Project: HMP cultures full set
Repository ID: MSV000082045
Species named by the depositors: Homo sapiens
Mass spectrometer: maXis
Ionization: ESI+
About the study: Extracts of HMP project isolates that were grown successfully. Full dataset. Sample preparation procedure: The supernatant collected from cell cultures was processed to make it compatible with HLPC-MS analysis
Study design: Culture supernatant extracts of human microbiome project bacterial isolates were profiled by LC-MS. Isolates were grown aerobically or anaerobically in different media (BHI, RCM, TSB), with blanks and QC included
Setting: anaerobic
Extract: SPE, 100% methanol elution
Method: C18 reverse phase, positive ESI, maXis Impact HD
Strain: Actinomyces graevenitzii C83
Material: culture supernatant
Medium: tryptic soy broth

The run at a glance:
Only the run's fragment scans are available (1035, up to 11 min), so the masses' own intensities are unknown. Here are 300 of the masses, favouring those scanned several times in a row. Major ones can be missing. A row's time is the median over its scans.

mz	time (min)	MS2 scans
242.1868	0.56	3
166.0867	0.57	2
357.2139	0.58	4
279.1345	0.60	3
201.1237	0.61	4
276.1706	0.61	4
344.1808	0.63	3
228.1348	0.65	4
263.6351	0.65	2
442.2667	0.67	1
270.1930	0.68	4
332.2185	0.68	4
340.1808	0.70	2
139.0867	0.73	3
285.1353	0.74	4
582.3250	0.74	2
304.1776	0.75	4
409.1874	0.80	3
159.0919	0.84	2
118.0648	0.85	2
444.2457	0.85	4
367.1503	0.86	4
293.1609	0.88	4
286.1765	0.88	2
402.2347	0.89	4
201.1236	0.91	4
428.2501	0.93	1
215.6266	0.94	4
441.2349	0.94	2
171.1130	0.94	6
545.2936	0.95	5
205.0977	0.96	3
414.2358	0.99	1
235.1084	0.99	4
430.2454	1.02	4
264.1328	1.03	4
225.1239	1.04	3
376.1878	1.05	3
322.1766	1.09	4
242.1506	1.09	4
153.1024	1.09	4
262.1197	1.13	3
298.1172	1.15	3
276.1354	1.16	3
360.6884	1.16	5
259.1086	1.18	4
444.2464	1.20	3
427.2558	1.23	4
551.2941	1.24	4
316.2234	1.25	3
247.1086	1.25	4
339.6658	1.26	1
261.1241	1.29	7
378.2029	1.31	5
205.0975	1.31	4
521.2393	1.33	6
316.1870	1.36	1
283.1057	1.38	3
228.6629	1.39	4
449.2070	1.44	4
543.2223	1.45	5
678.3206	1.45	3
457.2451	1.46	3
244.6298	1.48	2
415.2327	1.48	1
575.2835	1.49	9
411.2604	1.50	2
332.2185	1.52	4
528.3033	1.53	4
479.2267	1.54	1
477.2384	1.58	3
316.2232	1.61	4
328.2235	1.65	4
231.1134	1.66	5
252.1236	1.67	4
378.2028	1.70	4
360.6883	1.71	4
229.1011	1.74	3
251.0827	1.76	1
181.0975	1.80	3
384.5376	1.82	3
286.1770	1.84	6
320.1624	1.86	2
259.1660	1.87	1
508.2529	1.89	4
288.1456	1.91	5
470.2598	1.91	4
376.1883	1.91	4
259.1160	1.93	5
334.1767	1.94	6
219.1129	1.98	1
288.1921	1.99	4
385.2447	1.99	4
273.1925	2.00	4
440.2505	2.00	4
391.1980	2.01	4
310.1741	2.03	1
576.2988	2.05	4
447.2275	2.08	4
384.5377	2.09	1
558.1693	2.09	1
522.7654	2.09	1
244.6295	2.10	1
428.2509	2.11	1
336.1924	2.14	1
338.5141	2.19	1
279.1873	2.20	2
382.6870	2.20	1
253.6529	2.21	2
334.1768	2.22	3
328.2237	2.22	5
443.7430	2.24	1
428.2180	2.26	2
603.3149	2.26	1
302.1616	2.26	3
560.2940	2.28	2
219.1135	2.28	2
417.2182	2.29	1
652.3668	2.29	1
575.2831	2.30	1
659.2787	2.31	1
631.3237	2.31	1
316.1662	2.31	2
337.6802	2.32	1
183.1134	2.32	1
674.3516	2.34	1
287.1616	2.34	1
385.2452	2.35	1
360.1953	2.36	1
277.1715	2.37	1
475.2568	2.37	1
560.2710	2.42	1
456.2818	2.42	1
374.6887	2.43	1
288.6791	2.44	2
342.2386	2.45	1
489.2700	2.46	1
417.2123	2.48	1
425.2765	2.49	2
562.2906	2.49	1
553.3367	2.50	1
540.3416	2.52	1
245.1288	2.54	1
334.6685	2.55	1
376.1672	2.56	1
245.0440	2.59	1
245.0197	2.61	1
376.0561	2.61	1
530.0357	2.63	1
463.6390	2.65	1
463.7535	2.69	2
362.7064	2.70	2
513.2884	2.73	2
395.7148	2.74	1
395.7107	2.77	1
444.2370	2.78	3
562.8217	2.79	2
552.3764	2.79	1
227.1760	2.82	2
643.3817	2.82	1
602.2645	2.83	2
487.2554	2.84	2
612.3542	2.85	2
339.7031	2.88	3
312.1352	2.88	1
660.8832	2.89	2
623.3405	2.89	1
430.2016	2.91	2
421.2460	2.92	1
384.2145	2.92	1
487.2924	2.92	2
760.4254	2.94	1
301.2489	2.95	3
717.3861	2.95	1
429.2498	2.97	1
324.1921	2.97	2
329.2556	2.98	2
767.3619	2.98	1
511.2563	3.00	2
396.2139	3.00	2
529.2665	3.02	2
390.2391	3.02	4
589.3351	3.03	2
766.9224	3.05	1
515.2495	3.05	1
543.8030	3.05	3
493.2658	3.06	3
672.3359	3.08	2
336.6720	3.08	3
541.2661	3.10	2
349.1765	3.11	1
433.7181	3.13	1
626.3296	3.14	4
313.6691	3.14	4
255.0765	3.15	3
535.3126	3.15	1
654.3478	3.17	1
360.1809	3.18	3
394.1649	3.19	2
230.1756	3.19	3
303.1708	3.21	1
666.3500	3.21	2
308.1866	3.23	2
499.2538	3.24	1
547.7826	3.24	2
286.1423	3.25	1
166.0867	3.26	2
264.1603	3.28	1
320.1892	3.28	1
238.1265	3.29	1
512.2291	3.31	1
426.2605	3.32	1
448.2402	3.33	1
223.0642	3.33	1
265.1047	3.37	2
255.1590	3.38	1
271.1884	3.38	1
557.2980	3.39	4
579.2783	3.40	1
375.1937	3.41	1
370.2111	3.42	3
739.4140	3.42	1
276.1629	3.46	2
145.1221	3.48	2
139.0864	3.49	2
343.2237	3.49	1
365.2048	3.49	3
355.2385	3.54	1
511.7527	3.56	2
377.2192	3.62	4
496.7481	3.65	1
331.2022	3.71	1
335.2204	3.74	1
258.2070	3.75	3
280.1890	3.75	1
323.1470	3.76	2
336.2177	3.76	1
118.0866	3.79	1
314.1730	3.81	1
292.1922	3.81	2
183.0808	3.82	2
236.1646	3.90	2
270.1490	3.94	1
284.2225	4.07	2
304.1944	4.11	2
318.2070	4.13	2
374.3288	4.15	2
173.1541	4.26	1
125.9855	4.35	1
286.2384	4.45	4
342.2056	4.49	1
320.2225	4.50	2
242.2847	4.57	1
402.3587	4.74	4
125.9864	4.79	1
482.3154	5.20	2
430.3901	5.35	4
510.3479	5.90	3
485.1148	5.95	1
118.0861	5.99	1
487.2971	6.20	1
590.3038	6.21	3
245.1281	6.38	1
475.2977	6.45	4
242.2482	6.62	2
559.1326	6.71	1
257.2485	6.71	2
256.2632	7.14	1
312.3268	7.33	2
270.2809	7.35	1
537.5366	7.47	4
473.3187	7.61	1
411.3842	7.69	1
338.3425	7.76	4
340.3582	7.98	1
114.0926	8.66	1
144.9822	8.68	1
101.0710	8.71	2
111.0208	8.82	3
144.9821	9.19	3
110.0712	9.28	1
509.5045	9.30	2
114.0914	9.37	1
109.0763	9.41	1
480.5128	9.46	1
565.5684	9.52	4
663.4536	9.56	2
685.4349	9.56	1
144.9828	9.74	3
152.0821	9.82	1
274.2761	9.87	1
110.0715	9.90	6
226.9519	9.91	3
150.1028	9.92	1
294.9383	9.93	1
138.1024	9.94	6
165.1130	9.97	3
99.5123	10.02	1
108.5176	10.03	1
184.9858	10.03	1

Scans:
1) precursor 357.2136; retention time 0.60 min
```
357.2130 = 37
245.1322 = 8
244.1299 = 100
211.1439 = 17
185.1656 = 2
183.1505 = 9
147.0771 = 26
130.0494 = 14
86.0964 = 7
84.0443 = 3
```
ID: Tentatively Ile-Pro-Gln, CCC(C)C(N)C(=O)N1CCCC1C(=O)NC(CCC(N)=O)C(=O)O or a related isomer (C16H28N4O5, [M+H]+).
Peaks: 357.2130 = C16H29N4O5+ precursor | 244.1299 = C10H18N3O4+ loss of C6H11NO | 211.1439 = C11H19N2O2+ loss of C5H10N2O3 | 183.1505 = C10H19N2O+ loss of C6H10N2O4 | 147.0771 = C5H11N2O3+ | 130.0494 = C5H8NO3+ | 86.0964 = C5H12N+
Structure candidates for C16H28N4O5 [M+H]+, most likely first: Ile-Pro-Gln, CCC(C)C(N)C(=O)N1CCCC1C(=O)NC(CCC(N)=O)C(=O)O (26%) | Leu-Pro-Gln, CC(C)CC(N)C(=O)N1CCCC1C(=O)NC(CCC(N)=O)C(=O)O (15%) | none of these (59%)

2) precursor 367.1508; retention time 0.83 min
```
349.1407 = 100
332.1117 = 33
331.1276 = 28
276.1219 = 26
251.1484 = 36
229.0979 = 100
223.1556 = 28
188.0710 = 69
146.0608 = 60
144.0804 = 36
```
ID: [M+H]+ of C17H22N2O7; probably 1-beta-D-Glucopyranosyl-L-tryptophan, NC(Cc1cn(C2OC(CO)C(O)C(O)C2O)c2ccccc12)C(=O)O or a near isomer.
Peaks: 349.1407 = C17H21N2O6+ loss of H2O | 332.1117 = C17H18NO6+ loss of H2O + NH3 | 331.1276 = C17H19N2O5+ loss of 2 H2O | 276.1219 = C15H18NO4+ loss of C2H5NO3 | 229.0979 = C13H13N2O2+ loss of C4H10O5 | 223.1556 = C13H21NO2+• | 188.0710 = C11H10NO2+ loss of C6H13NO5 | 146.0608 = C9H8NO+ | 144.0804 = C10H10N+

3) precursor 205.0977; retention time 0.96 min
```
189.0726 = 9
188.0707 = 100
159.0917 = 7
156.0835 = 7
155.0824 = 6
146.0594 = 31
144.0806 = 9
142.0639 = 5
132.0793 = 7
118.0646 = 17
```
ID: Neutral formula C11H12N2O2 ([M+H]+); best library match Tryptophan, SMILES NC(Cc1c[nH]c2ccccc12)C(=O)O. Alternative with the same formula: O=C(O)CNCc1c[nH]c2ccccc12.
Peaks: 188.0707 = C11H10NO2+ loss of NH3 | 159.0917 = C10H11N2+ loss of CH2O2 | 146.0594 = C9H8NO+ loss of C2H5NO | 144.0806 = C10H10N+ loss of CH3NO2 | 118.0646 = C8H8N+ loss of C3H5NO2

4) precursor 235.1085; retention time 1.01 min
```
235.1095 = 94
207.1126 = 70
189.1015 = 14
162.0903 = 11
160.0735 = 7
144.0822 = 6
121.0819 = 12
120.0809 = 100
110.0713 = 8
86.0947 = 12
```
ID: [M+H]+ of C12H14N2O3; probably CYCLO(-PHE-SER), O=C1NC(Cc2ccccc2)C(=O)NC1CO or a near isomer.
Peaks: 235.1095 = C12H15N2O3+ precursor | 207.1126 = C11H15N2O2+ loss of CO | 189.1015 = C11H13N2O+ loss of CH2O2 | 162.0903 = C10H12NO+ loss of C2H3NO2 | 120.0809 = C8H10N+ loss of C4H5NO3

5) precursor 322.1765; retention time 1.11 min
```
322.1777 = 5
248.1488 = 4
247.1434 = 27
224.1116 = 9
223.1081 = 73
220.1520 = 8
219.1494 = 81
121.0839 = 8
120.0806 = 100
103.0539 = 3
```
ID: [M+H]+ of C16H23N3O4; probably Val-Phe-Gly, CC(C)C(N)C(=O)NC(Cc1ccccc1)C(=O)NCC(=O)O or a near isomer. Class: Polypeptides.
Peaks: 322.1777 = C16H24N3O4+ precursor | 247.1434 = C14H19N2O2+ loss of C2H5NO2 | 223.1081 = C11H15N2O3+ loss of C5H9NO | 219.1494 = C13H19N2O+ loss of C3H5NO3 | 120.0806 = C8H10N+

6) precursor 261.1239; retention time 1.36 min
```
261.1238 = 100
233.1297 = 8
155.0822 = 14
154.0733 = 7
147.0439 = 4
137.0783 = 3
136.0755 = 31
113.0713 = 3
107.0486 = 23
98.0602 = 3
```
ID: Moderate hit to cyclo(tyrosyl-prolyl), O=C1C(Cc2ccc(O)cc2)N=C(O)C2CCCN12; C14H16N2O3 as [M+H]+. The formula is firmer than the structure. Class: Organic acids and derivatives > Carboxylic acids and derivatives.
Peaks: 261.1238 = C14H17N2O3+ precursor | 233.1297 = C13H17N2O2+ loss of CO | 155.0822 = C7H11N2O2+ loss of C7H6O | 154.0733 = C7H10N2O2+• | 147.0439 = C9H7O2+ loss of C5H10N2O | 136.0755 = C8H10NO+ loss of C6H7NO2 | 113.0713 = C5H9N2O+ loss of C9H8O2 | 107.0486 = C7H7O+ loss of C7H10N2O2 | 98.0602 = C5H8NO+ loss of C9H9NO2

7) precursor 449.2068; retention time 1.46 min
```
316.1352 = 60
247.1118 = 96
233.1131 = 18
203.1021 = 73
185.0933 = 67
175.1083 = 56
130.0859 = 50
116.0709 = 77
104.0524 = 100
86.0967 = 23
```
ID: [M+H]+ of C18H32N4O7S; probably CSCCC(NC(=O)C(NC(=O)C(N)C(C)O)C(C)O)C(=O)N1CCCC1C(=O)O or a near isomer. Class: Carboxylic acids and derivatives.
Peaks: 247.1118 = C10H19N2O3S+ | 233.1131 = C9H17N2O5+ | 203.1021 = C8H15N2O4+ | 185.0933 = C8H13N2O3+ | 175.1083 = C7H15N2O3+ | 130.0859 = C6H12NO2+ | 116.0709 = C5H10NO2+ | 104.0524 = C4H10NS+ | 86.0967 = C5H12N+

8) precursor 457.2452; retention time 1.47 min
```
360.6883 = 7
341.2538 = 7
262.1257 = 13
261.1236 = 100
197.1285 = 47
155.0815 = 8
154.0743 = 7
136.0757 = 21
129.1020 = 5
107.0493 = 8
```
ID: Tentatively Mabetailiamide, CC(C)C1NC(=O)C2CCCN2C(=O)C(Cc2ccc(O)cc2)NC(=O)C2CCCN2C1=O or a related isomer (C24H32N4O5, [M+H]+). Class: Carboxylic acids and derivatives.
Peaks: 261.1236 = C14H17N2O3+ loss of C10H16N2O2 | 197.1285 = C10H17N2O2+ | 155.0815 = C7H11N2O2+ | 136.0757 = C8H10NO+ | 129.1020 = C6H13N2O+ | 107.0493 = C7H7O+

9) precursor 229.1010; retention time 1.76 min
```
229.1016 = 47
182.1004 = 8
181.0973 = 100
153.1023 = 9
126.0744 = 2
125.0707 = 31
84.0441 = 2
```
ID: Tentatively cyclo(methionylpropyl), CSCCC1NC(=O)C2CCCN2C1=O or a related isomer (C10H16N2O2S, [M+H]+).
Peaks: 229.1016 = C10H17N2O2S+ precursor | 181.0973 = C9H13N2O2+ loss of CH4S | 153.1023 = C8H13N2O+ loss of C2H4OS | 125.0707 = C6H9N2O+ loss of C4H8OS

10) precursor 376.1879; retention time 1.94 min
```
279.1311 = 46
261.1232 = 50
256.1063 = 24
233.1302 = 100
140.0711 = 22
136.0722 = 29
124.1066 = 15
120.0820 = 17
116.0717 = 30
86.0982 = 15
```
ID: Tentatively Pro-Tyr-Pro, O=C(NC(Cc1ccc(O)cc1)C(=O)N1CCCC1C(=O)O)C1CCCN1 or a related isomer (C19H25N3O5, [M+H]+). A better scan would help confirm this.
Peaks: 261.1232 = C14H17N2O3+ loss of C5H9NO2 | 233.1302 = C13H17N2O2+ loss of C6H9NO3 | 140.0711 = C7H10NO2+ | 136.0722 = C3H10N3O3+ | 120.0820 = C8H10N+ | 116.0717 = C5H10NO2+

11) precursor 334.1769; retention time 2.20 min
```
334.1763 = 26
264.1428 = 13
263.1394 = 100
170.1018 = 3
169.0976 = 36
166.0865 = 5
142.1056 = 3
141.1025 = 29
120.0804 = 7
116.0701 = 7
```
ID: [M+H]+ of C17H23N3O4; probably Ala-Pro-Phe, CC(N)C(=O)N1CCCC1C(=O)NC(Cc1ccccc1)C(=O)O or a near isomer.
Peaks: 334.1763 = C17H24N3O4+ precursor | 263.1394 = C14H19N2O3+ loss of C3H5NO | 169.0976 = C8H13N2O2+ loss of C9H11NO2 | 166.0865 = C9H12NO2+ loss of C8H12N2O2 | 141.1025 = C7H13N2O+ loss of C10H11NO3 | 120.0804 = C8H10N+ | 116.0701 = C5H10NO2+

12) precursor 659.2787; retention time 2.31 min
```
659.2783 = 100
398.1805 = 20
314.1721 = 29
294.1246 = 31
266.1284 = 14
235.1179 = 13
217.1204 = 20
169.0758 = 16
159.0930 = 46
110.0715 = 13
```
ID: Tentatively NC(=O)CCC(NC(=O)C(CC(=O)O)NC(=O)C(Cc1c[nH]c2ccccc12)NC(=O)C1CCCN1C(=O)C(N)CC(N)=O)C(=O)O or a related isomer (C29H38N8O10, [M+H]+).
Peaks: 659.2783 = C29H39N8O10+ precursor | 294.1246 = C17H16N3O2+ | 266.1284 = C16H16N3O+ | 217.1204 = C10H13N6+ | 169.0758 = C11H9N2+ | 159.0930 = C10H11N2+ | 110.0715 = C5H8N3+

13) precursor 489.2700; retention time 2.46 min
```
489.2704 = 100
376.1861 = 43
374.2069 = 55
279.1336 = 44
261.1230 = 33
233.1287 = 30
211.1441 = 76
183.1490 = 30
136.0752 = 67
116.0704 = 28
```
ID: Tentatively CC(C)CC(N)C(=O)N1CCCC1C(=O)NC(Cc1ccc(O)cc1)C(=O)N1CCCC1C(=O)O or a related isomer (C25H36N4O6, [M+H]+). Class: Polypeptides.
Peaks: 489.2704 = C25H37N4O6+ precursor | 376.1861 = C19H26N3O5+ loss of C6H11NO | 374.2069 = C20H28N3O4+ loss of C5H9NO2 | 279.1336 = C14H19N2O4+ | 261.1230 = C14H17N2O3+ | 233.1287 = C13H17N2O2+ | 211.1441 = C11H19N2O2+ | 183.1490 = C10H19N2O+ | 136.0752 = C8H10NO+ | 116.0704 = C5H10NO2+
Structure candidates for C25H36N4O6 [M+H]+, most likely first: CC(C)CC(N)C(=O)N1CCCC1C(=O)NC(Cc1ccc(O)cc1)C(=O)N1CCCC1C(=O)O (34%) | CCC(C)C(N)C(=O)N1CCCC1C(=O)NC(Cc1ccc(O)cc1)C(=O)N1CCCC1C(=O)O (in silico) (6%) | none of these (60%)

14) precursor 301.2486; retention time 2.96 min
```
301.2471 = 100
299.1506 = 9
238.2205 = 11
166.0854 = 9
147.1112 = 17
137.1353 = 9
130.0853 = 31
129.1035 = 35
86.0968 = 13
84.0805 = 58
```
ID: [M+H]+ of C16H32N2O3; probably Lys-C10:0, CCCCCCCCCC(=O)NC(CCCCN)C(=O)O or a near isomer.
Peaks: 301.2471 = C16H33N2O3+ precursor | 130.0853 = C6H12NO2+ loss of C10H21NO | 129.1035 = C6H13N2O+ loss of C10H20O2 | 86.0968 = C5H12N+ | 84.0805 = C5H10N+
Structure candidates for C16H32N2O3 [M+H]+, most likely first: Lys-C10:0, CCCCCCCCCC(=O)NC(CCCCN)C(=O)O (15%) | C10:0 N-Acyl Lysine, CCCCCCCCCC(=O)NCCCCC(N)C(=O)O (4%) | none of these (81%)

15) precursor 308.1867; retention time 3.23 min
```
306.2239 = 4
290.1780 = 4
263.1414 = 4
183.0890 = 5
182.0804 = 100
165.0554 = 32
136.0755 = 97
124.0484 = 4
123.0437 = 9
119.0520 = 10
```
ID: C17H25NO4, [M+H]+: Tyr-C8:0 or an isomer (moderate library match). CCCCCCCC(=O)NC(Cc1ccc(O)cc1)C(=O)O. Compound class: Carboxylic acids and derivatives.
Peaks: 182.0804 = C9H12NO3+ loss of C8H14O | 165.0554 = C9H9O3+ loss of C8H17NO | 136.0755 = C8H10NO+ loss of C9H16O3 | 123.0437 = C7H7O2+ loss of C10H19NO2

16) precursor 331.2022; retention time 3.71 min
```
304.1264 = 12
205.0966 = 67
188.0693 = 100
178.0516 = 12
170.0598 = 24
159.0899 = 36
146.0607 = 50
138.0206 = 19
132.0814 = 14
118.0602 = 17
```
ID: Tentatively Trp-C8:0, CCCCCCCC(=O)NC(Cc1c[nH]c2ccccc12)C(=O)O or a related isomer (C19H26N2O3, [M+H]+).
Peaks: 205.0966 = C11H13N2O2+ loss of C8H14O | 188.0693 = C11H10NO2+ loss of C8H17NO | 170.0598 = C11H8NO+ loss of C8H19NO2 | 146.0607 = C9H8NO+ loss of C10H19NO2 | 132.0814 = C9H10N+ loss of C10H17NO3
Structure candidates for C19H26N2O3 [M+H]+, most likely first: Trp-C8:0, CCCCCCCC(=O)NC(Cc1c[nH]c2ccccc12)C(=O)O (14%) | none of these (86%)

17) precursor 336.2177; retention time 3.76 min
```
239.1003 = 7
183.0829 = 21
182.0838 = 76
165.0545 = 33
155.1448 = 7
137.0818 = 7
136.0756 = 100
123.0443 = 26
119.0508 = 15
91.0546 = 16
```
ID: [M+H]+ of C19H29NO4; probably C10:0 N-Acyl Tyrosine, CCCCCCCCCC(=O)NC(Cc1ccc(O)cc1)C(=O)O or a near isomer. A better scan would help confirm this.
Peaks: 165.0545 = C9H9O3+ loss of C10H21NO | 136.0756 = C8H10NO+ | 123.0443 = C7H7O2+ | 91.0546 = C7H7+
Structure candidates for C19H29NO4 [M+H]+, most likely first: C10:0 N-Acyl Tyrosine, CCCCCCCCCC(=O)NC(Cc1ccc(O)cc1)C(=O)O (38%) | none of these (62%)

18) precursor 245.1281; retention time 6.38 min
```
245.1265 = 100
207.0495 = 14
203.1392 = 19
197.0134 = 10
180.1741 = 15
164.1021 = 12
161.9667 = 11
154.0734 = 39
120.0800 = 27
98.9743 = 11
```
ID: Tentatively cyclo(L-Phe-D-Pro), O=C1NC(Cc2ccccc2)C(=O)N2CCCC12 or a related isomer (C14H16N2O2, [M+H]+).

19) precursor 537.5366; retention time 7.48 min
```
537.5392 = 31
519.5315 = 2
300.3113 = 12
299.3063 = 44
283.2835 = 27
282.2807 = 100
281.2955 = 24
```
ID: Tentatively N-[2-(hexadecanoylamino)ethyl]hexadecanamide, CCCCCCCCCCCCCCCC(=O)NCCNC(=O)CCCCCCCCCCCCCCC or a related isomer (C34H68N2O2, [M+H]+). Class: Fatty Acyls.
Peaks: 537.5392 = C34H69N2O2+ precursor | 299.3063 = C18H39N2O+ | 282.2807 = C18H36NO+ | 281.2955 = C18H37N2+

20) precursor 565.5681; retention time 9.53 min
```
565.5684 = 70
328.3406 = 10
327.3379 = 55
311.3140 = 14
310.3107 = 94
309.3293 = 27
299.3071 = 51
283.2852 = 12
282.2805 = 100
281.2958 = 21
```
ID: [M+H]+ of C36H72N2O2; probably N-[2-(hexadecanoylamino)ethyl]octadecanamide, CCCCCCCCCCCCCCCCCC(=O)NCCNC(=O)CCCCCCCCCCCCCCC or a near isomer. Class: Fatty Acyls.
Peaks: 565.5684 = C36H73N2O2+ precursor | 327.3379 = C20H43N2O+ | 310.3107 = C20H40NO+ | 299.3071 = C18H39N2O+ | 282.2805 = C18H36NO+ | 281.2958 = C18H37N2+

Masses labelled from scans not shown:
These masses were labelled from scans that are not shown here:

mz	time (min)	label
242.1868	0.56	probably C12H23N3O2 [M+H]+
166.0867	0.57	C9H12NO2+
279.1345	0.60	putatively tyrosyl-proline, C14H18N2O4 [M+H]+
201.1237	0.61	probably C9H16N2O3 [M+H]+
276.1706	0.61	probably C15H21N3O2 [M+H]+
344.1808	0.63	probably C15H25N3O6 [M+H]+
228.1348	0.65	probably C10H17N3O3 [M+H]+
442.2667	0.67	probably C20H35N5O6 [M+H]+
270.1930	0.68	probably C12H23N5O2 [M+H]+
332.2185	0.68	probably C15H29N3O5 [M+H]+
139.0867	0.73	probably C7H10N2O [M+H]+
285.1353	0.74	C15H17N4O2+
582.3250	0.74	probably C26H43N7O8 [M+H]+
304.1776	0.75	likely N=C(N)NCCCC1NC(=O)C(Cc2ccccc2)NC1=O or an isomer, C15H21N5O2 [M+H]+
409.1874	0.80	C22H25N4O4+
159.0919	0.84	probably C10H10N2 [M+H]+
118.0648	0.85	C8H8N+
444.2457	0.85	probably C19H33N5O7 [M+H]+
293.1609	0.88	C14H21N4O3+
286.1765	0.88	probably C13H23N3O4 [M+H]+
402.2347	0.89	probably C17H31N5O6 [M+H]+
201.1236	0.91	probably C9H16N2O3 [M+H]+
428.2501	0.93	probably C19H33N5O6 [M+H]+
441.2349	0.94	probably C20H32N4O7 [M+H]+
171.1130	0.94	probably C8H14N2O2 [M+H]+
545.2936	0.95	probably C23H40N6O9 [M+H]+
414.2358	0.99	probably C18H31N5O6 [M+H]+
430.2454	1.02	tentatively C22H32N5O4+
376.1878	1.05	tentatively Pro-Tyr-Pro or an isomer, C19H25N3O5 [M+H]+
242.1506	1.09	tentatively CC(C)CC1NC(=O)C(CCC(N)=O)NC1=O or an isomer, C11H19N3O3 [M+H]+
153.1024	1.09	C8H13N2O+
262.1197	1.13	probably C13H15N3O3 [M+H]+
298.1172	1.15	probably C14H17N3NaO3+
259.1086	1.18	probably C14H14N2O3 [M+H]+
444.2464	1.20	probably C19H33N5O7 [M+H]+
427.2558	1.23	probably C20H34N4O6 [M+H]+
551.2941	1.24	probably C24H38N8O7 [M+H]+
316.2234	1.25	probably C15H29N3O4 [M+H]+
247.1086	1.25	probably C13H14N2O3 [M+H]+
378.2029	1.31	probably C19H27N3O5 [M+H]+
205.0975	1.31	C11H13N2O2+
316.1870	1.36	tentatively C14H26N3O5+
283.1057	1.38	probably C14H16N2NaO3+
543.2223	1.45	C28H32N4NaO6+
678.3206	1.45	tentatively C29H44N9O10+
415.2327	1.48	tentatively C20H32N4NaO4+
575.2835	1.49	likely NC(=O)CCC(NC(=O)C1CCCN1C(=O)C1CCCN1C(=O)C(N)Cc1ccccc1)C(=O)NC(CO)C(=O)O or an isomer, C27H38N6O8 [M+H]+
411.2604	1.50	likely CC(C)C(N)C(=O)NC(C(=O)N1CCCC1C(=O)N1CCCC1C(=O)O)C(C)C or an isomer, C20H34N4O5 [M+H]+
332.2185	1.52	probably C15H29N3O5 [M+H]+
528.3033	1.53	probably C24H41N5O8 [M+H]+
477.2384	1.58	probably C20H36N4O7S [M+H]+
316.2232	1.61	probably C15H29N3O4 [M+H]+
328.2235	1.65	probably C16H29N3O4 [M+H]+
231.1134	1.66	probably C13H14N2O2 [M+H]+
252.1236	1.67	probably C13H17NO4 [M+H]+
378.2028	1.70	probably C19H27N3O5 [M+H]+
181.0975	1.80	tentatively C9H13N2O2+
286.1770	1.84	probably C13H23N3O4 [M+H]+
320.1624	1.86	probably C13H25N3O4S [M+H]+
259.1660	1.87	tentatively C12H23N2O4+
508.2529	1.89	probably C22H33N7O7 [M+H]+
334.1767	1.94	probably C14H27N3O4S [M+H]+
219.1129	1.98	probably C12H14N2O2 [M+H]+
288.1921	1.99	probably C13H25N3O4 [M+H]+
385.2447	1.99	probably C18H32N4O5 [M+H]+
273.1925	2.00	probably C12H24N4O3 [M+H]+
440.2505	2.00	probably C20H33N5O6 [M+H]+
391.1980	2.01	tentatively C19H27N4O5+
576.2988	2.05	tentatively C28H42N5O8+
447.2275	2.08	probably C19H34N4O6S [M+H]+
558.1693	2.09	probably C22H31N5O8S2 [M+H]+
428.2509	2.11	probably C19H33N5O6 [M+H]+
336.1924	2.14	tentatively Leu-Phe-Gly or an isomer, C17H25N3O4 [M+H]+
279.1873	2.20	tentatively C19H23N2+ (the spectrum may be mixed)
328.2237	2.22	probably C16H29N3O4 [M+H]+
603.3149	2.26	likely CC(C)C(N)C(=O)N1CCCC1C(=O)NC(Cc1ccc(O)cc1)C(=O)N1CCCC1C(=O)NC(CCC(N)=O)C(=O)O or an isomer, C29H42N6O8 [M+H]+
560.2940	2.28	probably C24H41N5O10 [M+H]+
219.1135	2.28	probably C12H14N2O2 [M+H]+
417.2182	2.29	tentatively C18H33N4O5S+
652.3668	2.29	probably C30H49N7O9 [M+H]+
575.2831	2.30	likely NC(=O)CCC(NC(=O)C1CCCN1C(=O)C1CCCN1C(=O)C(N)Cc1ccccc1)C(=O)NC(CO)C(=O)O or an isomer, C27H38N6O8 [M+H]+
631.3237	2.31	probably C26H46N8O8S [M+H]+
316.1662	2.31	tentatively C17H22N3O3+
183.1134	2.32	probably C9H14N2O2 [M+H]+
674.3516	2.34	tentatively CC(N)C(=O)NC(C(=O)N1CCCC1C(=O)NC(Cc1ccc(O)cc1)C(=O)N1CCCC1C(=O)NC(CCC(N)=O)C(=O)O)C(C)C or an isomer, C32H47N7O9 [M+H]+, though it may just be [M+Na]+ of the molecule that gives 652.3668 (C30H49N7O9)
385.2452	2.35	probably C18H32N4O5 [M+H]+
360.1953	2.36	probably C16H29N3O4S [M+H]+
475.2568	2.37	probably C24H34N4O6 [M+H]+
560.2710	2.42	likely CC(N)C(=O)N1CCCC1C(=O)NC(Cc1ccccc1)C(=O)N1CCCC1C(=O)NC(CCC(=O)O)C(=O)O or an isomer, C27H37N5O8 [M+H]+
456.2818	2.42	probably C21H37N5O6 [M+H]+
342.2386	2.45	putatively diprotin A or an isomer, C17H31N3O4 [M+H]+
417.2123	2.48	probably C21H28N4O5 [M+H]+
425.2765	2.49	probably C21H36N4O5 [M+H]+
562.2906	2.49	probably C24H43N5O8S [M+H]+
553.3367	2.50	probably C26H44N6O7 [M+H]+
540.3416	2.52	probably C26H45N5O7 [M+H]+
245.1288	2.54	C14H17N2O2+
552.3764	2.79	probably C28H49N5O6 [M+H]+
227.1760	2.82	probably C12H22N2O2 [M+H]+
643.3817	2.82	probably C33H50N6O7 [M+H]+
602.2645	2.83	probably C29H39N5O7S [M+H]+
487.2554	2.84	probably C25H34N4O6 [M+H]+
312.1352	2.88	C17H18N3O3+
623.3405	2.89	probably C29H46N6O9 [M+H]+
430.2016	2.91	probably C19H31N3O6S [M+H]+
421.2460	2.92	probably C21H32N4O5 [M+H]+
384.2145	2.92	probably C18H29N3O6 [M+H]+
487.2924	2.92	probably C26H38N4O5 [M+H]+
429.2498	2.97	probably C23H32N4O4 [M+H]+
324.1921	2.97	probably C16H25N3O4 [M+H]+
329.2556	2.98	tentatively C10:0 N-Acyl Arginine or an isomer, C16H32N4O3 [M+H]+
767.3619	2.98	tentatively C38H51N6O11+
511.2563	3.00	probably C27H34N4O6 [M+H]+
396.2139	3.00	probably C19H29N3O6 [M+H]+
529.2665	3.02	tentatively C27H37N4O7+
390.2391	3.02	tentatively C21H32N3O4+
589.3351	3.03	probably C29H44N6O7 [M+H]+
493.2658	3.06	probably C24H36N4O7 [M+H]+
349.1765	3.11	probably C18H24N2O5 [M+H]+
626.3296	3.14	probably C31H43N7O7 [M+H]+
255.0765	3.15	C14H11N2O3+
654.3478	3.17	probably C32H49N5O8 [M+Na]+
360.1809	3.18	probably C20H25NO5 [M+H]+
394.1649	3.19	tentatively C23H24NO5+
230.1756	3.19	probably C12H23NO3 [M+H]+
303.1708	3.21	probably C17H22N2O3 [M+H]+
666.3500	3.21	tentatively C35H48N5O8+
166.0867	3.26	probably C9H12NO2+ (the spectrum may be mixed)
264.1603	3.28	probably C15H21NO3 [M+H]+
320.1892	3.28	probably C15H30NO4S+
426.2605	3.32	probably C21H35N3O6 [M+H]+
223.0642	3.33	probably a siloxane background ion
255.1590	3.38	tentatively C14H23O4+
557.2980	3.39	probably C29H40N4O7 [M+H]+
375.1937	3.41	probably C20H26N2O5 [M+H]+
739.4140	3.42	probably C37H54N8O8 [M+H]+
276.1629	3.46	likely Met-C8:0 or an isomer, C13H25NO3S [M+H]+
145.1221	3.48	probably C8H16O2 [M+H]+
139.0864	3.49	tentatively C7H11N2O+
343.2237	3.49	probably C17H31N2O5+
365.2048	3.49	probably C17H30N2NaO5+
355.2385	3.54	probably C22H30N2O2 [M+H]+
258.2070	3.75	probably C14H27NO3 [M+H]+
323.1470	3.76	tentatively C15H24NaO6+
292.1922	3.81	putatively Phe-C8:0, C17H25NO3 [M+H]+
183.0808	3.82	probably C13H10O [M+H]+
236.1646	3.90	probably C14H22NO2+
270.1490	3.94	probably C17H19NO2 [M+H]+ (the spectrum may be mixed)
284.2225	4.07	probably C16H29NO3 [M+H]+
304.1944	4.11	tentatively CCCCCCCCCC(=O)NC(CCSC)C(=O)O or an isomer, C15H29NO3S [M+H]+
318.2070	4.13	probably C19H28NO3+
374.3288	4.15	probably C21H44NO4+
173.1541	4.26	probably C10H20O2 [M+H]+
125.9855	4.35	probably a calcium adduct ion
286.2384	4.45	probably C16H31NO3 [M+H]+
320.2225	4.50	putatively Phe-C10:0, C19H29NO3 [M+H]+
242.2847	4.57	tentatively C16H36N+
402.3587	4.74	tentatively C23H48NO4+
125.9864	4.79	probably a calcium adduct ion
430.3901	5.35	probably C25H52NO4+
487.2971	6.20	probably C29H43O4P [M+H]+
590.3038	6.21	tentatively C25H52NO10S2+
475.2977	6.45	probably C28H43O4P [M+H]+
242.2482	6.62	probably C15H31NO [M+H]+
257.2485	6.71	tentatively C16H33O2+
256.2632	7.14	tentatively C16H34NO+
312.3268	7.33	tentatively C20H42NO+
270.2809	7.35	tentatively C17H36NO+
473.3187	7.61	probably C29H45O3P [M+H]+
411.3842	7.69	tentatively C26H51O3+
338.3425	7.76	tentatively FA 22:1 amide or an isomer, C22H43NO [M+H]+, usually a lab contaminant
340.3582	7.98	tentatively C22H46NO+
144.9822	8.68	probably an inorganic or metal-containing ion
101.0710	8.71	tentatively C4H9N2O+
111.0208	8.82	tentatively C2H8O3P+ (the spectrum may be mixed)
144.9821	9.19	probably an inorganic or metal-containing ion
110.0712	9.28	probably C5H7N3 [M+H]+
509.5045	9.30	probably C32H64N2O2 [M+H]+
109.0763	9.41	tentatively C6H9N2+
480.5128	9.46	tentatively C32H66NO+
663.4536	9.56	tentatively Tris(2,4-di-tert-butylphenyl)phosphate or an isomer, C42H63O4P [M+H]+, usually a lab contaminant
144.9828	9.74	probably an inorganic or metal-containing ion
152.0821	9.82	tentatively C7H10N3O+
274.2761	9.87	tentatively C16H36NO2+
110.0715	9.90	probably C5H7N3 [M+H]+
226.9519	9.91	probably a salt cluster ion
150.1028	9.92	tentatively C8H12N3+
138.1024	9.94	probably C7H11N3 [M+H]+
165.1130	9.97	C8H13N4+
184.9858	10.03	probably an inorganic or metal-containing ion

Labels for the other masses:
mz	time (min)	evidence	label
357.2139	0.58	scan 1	tentatively Ile-Pro-Gln or an isomer, C16H28N4O5 [M+H]+
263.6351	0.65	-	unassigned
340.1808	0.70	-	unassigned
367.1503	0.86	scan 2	likely 1-beta-D-Glucopyranosyl-L-tryptophan or an isomer, C17H22N2O7 [M+H]+
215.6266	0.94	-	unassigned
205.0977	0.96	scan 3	putatively Tryptophan or an isomer, C11H12N2O2 [M+H]+
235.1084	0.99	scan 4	likely CYCLO(-PHE-SER) or an isomer, C12H14N2O3 [M+H]+
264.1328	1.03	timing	probably [M+Na]+ of the molecule that gives 242.1506 (tentatively CC(C)CC1NC(=O)C(CCC(N)=O)NC1=O or an isomer)
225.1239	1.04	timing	probably [M+H-NH3]+ of the molecule that gives 242.1506 (tentatively CC(C)CC1NC(=O)C(CCC(N)=O)NC1=O or an isomer)
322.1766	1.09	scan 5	likely Val-Phe-Gly or an isomer, C16H23N3O4 [M+H]+
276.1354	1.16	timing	probably [M+NH4]+ of the molecule that gives 259.1086 (C14H14N2O3)
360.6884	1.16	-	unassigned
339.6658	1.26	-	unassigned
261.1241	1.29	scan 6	tentatively cyclo(tyrosyl-prolyl) or an isomer, C14H16N2O3 [M+H]+
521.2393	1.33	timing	probably [2M+H]+ of the molecule that gives 261.1241 (tentatively cyclo(tyrosyl-prolyl) or an isomer)
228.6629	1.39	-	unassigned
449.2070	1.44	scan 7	likely CSCCC(NC(=O)C(NC(=O)C(N)C(C)O)C(C)O)C(=O)N1CCCC1C(=O)O or an isomer, C18H32N4O7S [M+H]+
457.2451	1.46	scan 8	tentatively Mabetailiamide or an isomer, C24H32N4O5 [M+H]+
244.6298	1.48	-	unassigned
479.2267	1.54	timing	probably [M+Na]+ of the molecule that gives 457.2451 (tentatively Mabetailiamide or an isomer)
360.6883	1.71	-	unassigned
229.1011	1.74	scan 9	tentatively cyclo(methionylpropyl) or an isomer, C10H16N2O2S [M+H]+
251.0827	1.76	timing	probably [M+Na]+ of the molecule that gives 229.1011 (tentatively cyclo(methionylpropyl) or an isomer)
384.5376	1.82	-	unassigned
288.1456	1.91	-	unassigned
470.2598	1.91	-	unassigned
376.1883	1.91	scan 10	tentatively Pro-Tyr-Pro or an isomer, C19H25N3O5 [M+H]+
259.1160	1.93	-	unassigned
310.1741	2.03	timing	probably [M+Na]+ of the molecule that gives 288.1921 (C13H25N3O4)
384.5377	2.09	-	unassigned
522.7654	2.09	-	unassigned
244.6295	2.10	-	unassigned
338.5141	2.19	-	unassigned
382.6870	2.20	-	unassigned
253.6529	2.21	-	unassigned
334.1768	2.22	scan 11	likely Ala-Pro-Phe or an isomer, C17H23N3O4 [M+H]+
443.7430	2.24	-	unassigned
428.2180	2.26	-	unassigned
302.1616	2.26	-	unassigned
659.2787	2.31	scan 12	tentatively NC(=O)CCC(NC(=O)C(CC(=O)O)NC(=O)C(Cc1c[nH]c2ccccc12)NC(=O)C1CCCN1C(=O)C(N)CC(N)=O)C(=O)O or an isomer, C29H38N8O10 [M+H]+
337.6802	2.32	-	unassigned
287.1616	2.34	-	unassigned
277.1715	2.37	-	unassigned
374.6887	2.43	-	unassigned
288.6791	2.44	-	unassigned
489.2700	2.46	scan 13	tentatively CC(C)CC(N)C(=O)N1CCCC1C(=O)NC(Cc1ccc(O)cc1)C(=O)N1CCCC1C(=O)O or an isomer, C25H36N4O6 [M+H]+
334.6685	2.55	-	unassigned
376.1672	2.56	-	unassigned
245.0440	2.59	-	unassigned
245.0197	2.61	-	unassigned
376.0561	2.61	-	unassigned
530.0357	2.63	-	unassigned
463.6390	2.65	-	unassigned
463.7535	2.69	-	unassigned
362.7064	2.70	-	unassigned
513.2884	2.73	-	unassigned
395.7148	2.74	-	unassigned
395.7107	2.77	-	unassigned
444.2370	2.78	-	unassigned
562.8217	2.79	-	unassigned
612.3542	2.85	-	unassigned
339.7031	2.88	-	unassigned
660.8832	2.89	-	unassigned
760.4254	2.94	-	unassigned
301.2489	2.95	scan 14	likely Lys-C10:0 or an isomer, C16H32N2O3 [M+H]+
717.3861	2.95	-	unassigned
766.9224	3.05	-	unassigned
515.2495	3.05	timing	probably [M+Na]+ of the molecule that gives 493.2658 (C24H36N4O7)
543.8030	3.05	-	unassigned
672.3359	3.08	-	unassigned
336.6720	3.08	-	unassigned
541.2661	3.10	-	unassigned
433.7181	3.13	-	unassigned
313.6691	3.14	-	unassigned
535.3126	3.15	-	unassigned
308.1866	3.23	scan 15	tentatively Tyr-C8:0 or an isomer, C17H25NO4 [M+H]+
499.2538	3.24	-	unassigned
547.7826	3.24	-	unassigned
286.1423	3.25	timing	probably [M+Na]+ of the molecule that gives 264.1603 (C15H21NO3)
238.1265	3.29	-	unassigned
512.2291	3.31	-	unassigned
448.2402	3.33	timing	probably [M+Na]+ of the molecule that gives 426.2605 (C21H35N3O6)
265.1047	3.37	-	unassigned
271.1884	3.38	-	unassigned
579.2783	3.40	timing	probably [M+Na]+ of the molecule that gives 557.2980 (C29H40N4O7)
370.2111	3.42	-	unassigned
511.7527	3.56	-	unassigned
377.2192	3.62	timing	probably [M+Na]+ of the molecule that gives 355.2385 (C22H30N2O2)
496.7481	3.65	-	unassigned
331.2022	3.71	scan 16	tentatively Trp-C8:0 or an isomer, C19H26N2O3 [M+H]+
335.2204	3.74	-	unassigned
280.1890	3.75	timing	probably [M+Na]+ of the molecule that gives 258.2070 (C14H27NO3)
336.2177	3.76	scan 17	likely C10:0 N-Acyl Tyrosine or an isomer, C19H29NO4 [M+H]+
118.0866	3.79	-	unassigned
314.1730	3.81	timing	probably [M+Na]+ of the molecule that gives 292.1922 (putatively Phe-C8:0)
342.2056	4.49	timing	probably [M+Na]+ of the molecule that gives 320.2225 (putatively Phe-C10:0)
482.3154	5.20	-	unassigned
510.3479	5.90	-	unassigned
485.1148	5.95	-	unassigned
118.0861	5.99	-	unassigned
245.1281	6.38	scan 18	tentatively cyclo(L-Phe-D-Pro) or an isomer, C14H16N2O2 [M+H]+
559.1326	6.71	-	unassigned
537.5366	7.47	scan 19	tentatively N-[2-(hexadecanoylamino)ethyl]hexadecanamide or an isomer, C34H68N2O2 [M+H]+, usually a lab contaminant
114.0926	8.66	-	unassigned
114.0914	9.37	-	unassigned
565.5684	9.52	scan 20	likely N-[2-(hexadecanoylamino)ethyl]octadecanamide or an isomer, C36H72N2O2 [M+H]+, usually a lab contaminant
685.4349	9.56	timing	probably [M+Na]+ of the molecule that gives 663.4536 (tentatively Tris(2,4-di-tert-butylphenyl)phosphate or an isomer), usually a lab contaminant
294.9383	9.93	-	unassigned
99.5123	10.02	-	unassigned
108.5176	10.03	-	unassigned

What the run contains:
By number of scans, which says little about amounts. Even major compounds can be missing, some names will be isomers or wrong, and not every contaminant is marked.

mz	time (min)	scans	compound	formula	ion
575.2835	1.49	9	likely NC(=O)CCC(NC(=O)C1CCCN1C(=O)C1CCCN1C(=O)C(N)Cc1ccccc1)C(=O)NC(CO)C(=O)O or an isomer	C27H38N6O8	[M+H]+
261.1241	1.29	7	tentatively cyclo(tyrosyl-prolyl) or an isomer	C14H16N2O3	[M+H]+
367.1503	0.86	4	likely 1-beta-D-Glucopyranosyl-L-tryptophan or an isomer	C17H22N2O7	[M+H]+
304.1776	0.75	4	likely N=C(N)NCCCC1NC(=O)C(Cc2ccccc2)NC1=O or an isomer	C15H21N5O2	[M+H]+
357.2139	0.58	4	tentatively Ile-Pro-Gln or an isomer	C16H28N4O5	[M+H]+
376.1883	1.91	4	tentatively Pro-Tyr-Pro or an isomer	C19H25N3O5	[M+H]+
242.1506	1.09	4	tentatively CC(C)CC1NC(=O)C(CCC(N)=O)NC1=O or an isomer	C11H19N3O3	[M+H]+
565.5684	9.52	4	likely N-[2-(hexadecanoylamino)ethyl]octadecanamide or an isomer, usually a lab contaminant	C36H72N2O2	[M+H]+
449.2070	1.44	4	likely CSCCC(NC(=O)C(NC(=O)C(N)C(C)O)C(C)O)C(=O)N1CCCC1C(=O)O or an isomer	C18H32N4O7S	[M+H]+
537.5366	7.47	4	tentatively N-[2-(hexadecanoylamino)ethyl]hexadecanamide or an isomer, usually a lab contaminant	C34H68N2O2	[M+H]+
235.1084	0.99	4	likely CYCLO(-PHE-SER) or an isomer	C12H14N2O3	[M+H]+
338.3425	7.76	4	tentatively FA 22:1 amide or an isomer, usually a lab contaminant	C22H43NO	[M+H]+
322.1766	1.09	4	likely Val-Phe-Gly or an isomer	C16H23N3O4	[M+H]+
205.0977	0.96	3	putatively Tryptophan or an isomer	C11H12N2O2	[M+H]+
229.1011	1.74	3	tentatively cyclo(methionylpropyl) or an isomer	C10H16N2O2S	[M+H]+
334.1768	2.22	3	likely Ala-Pro-Phe or an isomer	C17H23N3O4	[M+H]+
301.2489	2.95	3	likely Lys-C10:0 or an isomer	C16H32N2O3	[M+H]+
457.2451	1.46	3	tentatively Mabetailiamide or an isomer	C24H32N4O5	[M+H]+
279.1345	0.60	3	putatively tyrosyl-proline	C14H18N2O4	[M+H]+
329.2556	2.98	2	tentatively C10:0 N-Acyl Arginine or an isomer	C16H32N4O3	[M+H]+
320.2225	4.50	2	putatively Phe-C10:0	C19H29NO3	[M+H]+
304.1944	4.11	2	tentatively CCCCCCCCCC(=O)NC(CCSC)C(=O)O or an isomer	C15H29NO3S	[M+H]+
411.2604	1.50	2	likely CC(C)C(N)C(=O)NC(C(=O)N1CCCC1C(=O)N1CCCC1C(=O)O)C(C)C or an isomer	C20H34N4O5	[M+H]+
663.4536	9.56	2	tentatively Tris(2,4-di-tert-butylphenyl)phosphate or an isomer, usually a lab contaminant	C42H63O4P	[M+H]+
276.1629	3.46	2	likely Met-C8:0 or an isomer	C13H25NO3S	[M+H]+
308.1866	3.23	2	tentatively Tyr-C8:0 or an isomer	C17H25NO4	[M+H]+
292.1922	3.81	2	putatively Phe-C8:0	C17H25NO3	[M+H]+
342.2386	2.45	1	putatively diprotin A or an isomer	C17H31N3O4	[M+H]+
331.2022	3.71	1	tentatively Trp-C8:0 or an isomer	C19H26N2O3	[M+H]+
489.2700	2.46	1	tentatively CC(C)CC(N)C(=O)N1CCCC1C(=O)NC(Cc1ccc(O)cc1)C(=O)N1CCCC1C(=O)O or an isomer	C25H36N4O6	[M+H]+
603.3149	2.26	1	likely CC(C)C(N)C(=O)N1CCCC1C(=O)NC(Cc1ccc(O)cc1)C(=O)N1CCCC1C(=O)NC(CCC(N)=O)C(=O)O or an isomer	C29H42N6O8	[M+H]+
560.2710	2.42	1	likely CC(N)C(=O)N1CCCC1C(=O)NC(Cc1ccccc1)C(=O)N1CCCC1C(=O)NC(CCC(=O)O)C(=O)O or an isomer	C27H37N5O8	[M+H]+
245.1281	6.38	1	tentatively cyclo(L-Phe-D-Pro) or an isomer	C14H16N2O2	[M+H]+
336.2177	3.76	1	likely C10:0 N-Acyl Tyrosine or an isomer	C19H29NO4	[M+H]+
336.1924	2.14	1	tentatively Leu-Phe-Gly or an isomer	C17H25N3O4	[M+H]+
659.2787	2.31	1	tentatively NC(=O)CCC(NC(=O)C(CC(=O)O)NC(=O)C(Cc1c[nH]c2ccccc12)NC(=O)C1CCCN1C(=O)C(N)CC(N)=O)C(=O)O or an isomer	C29H38N8O10	[M+H]+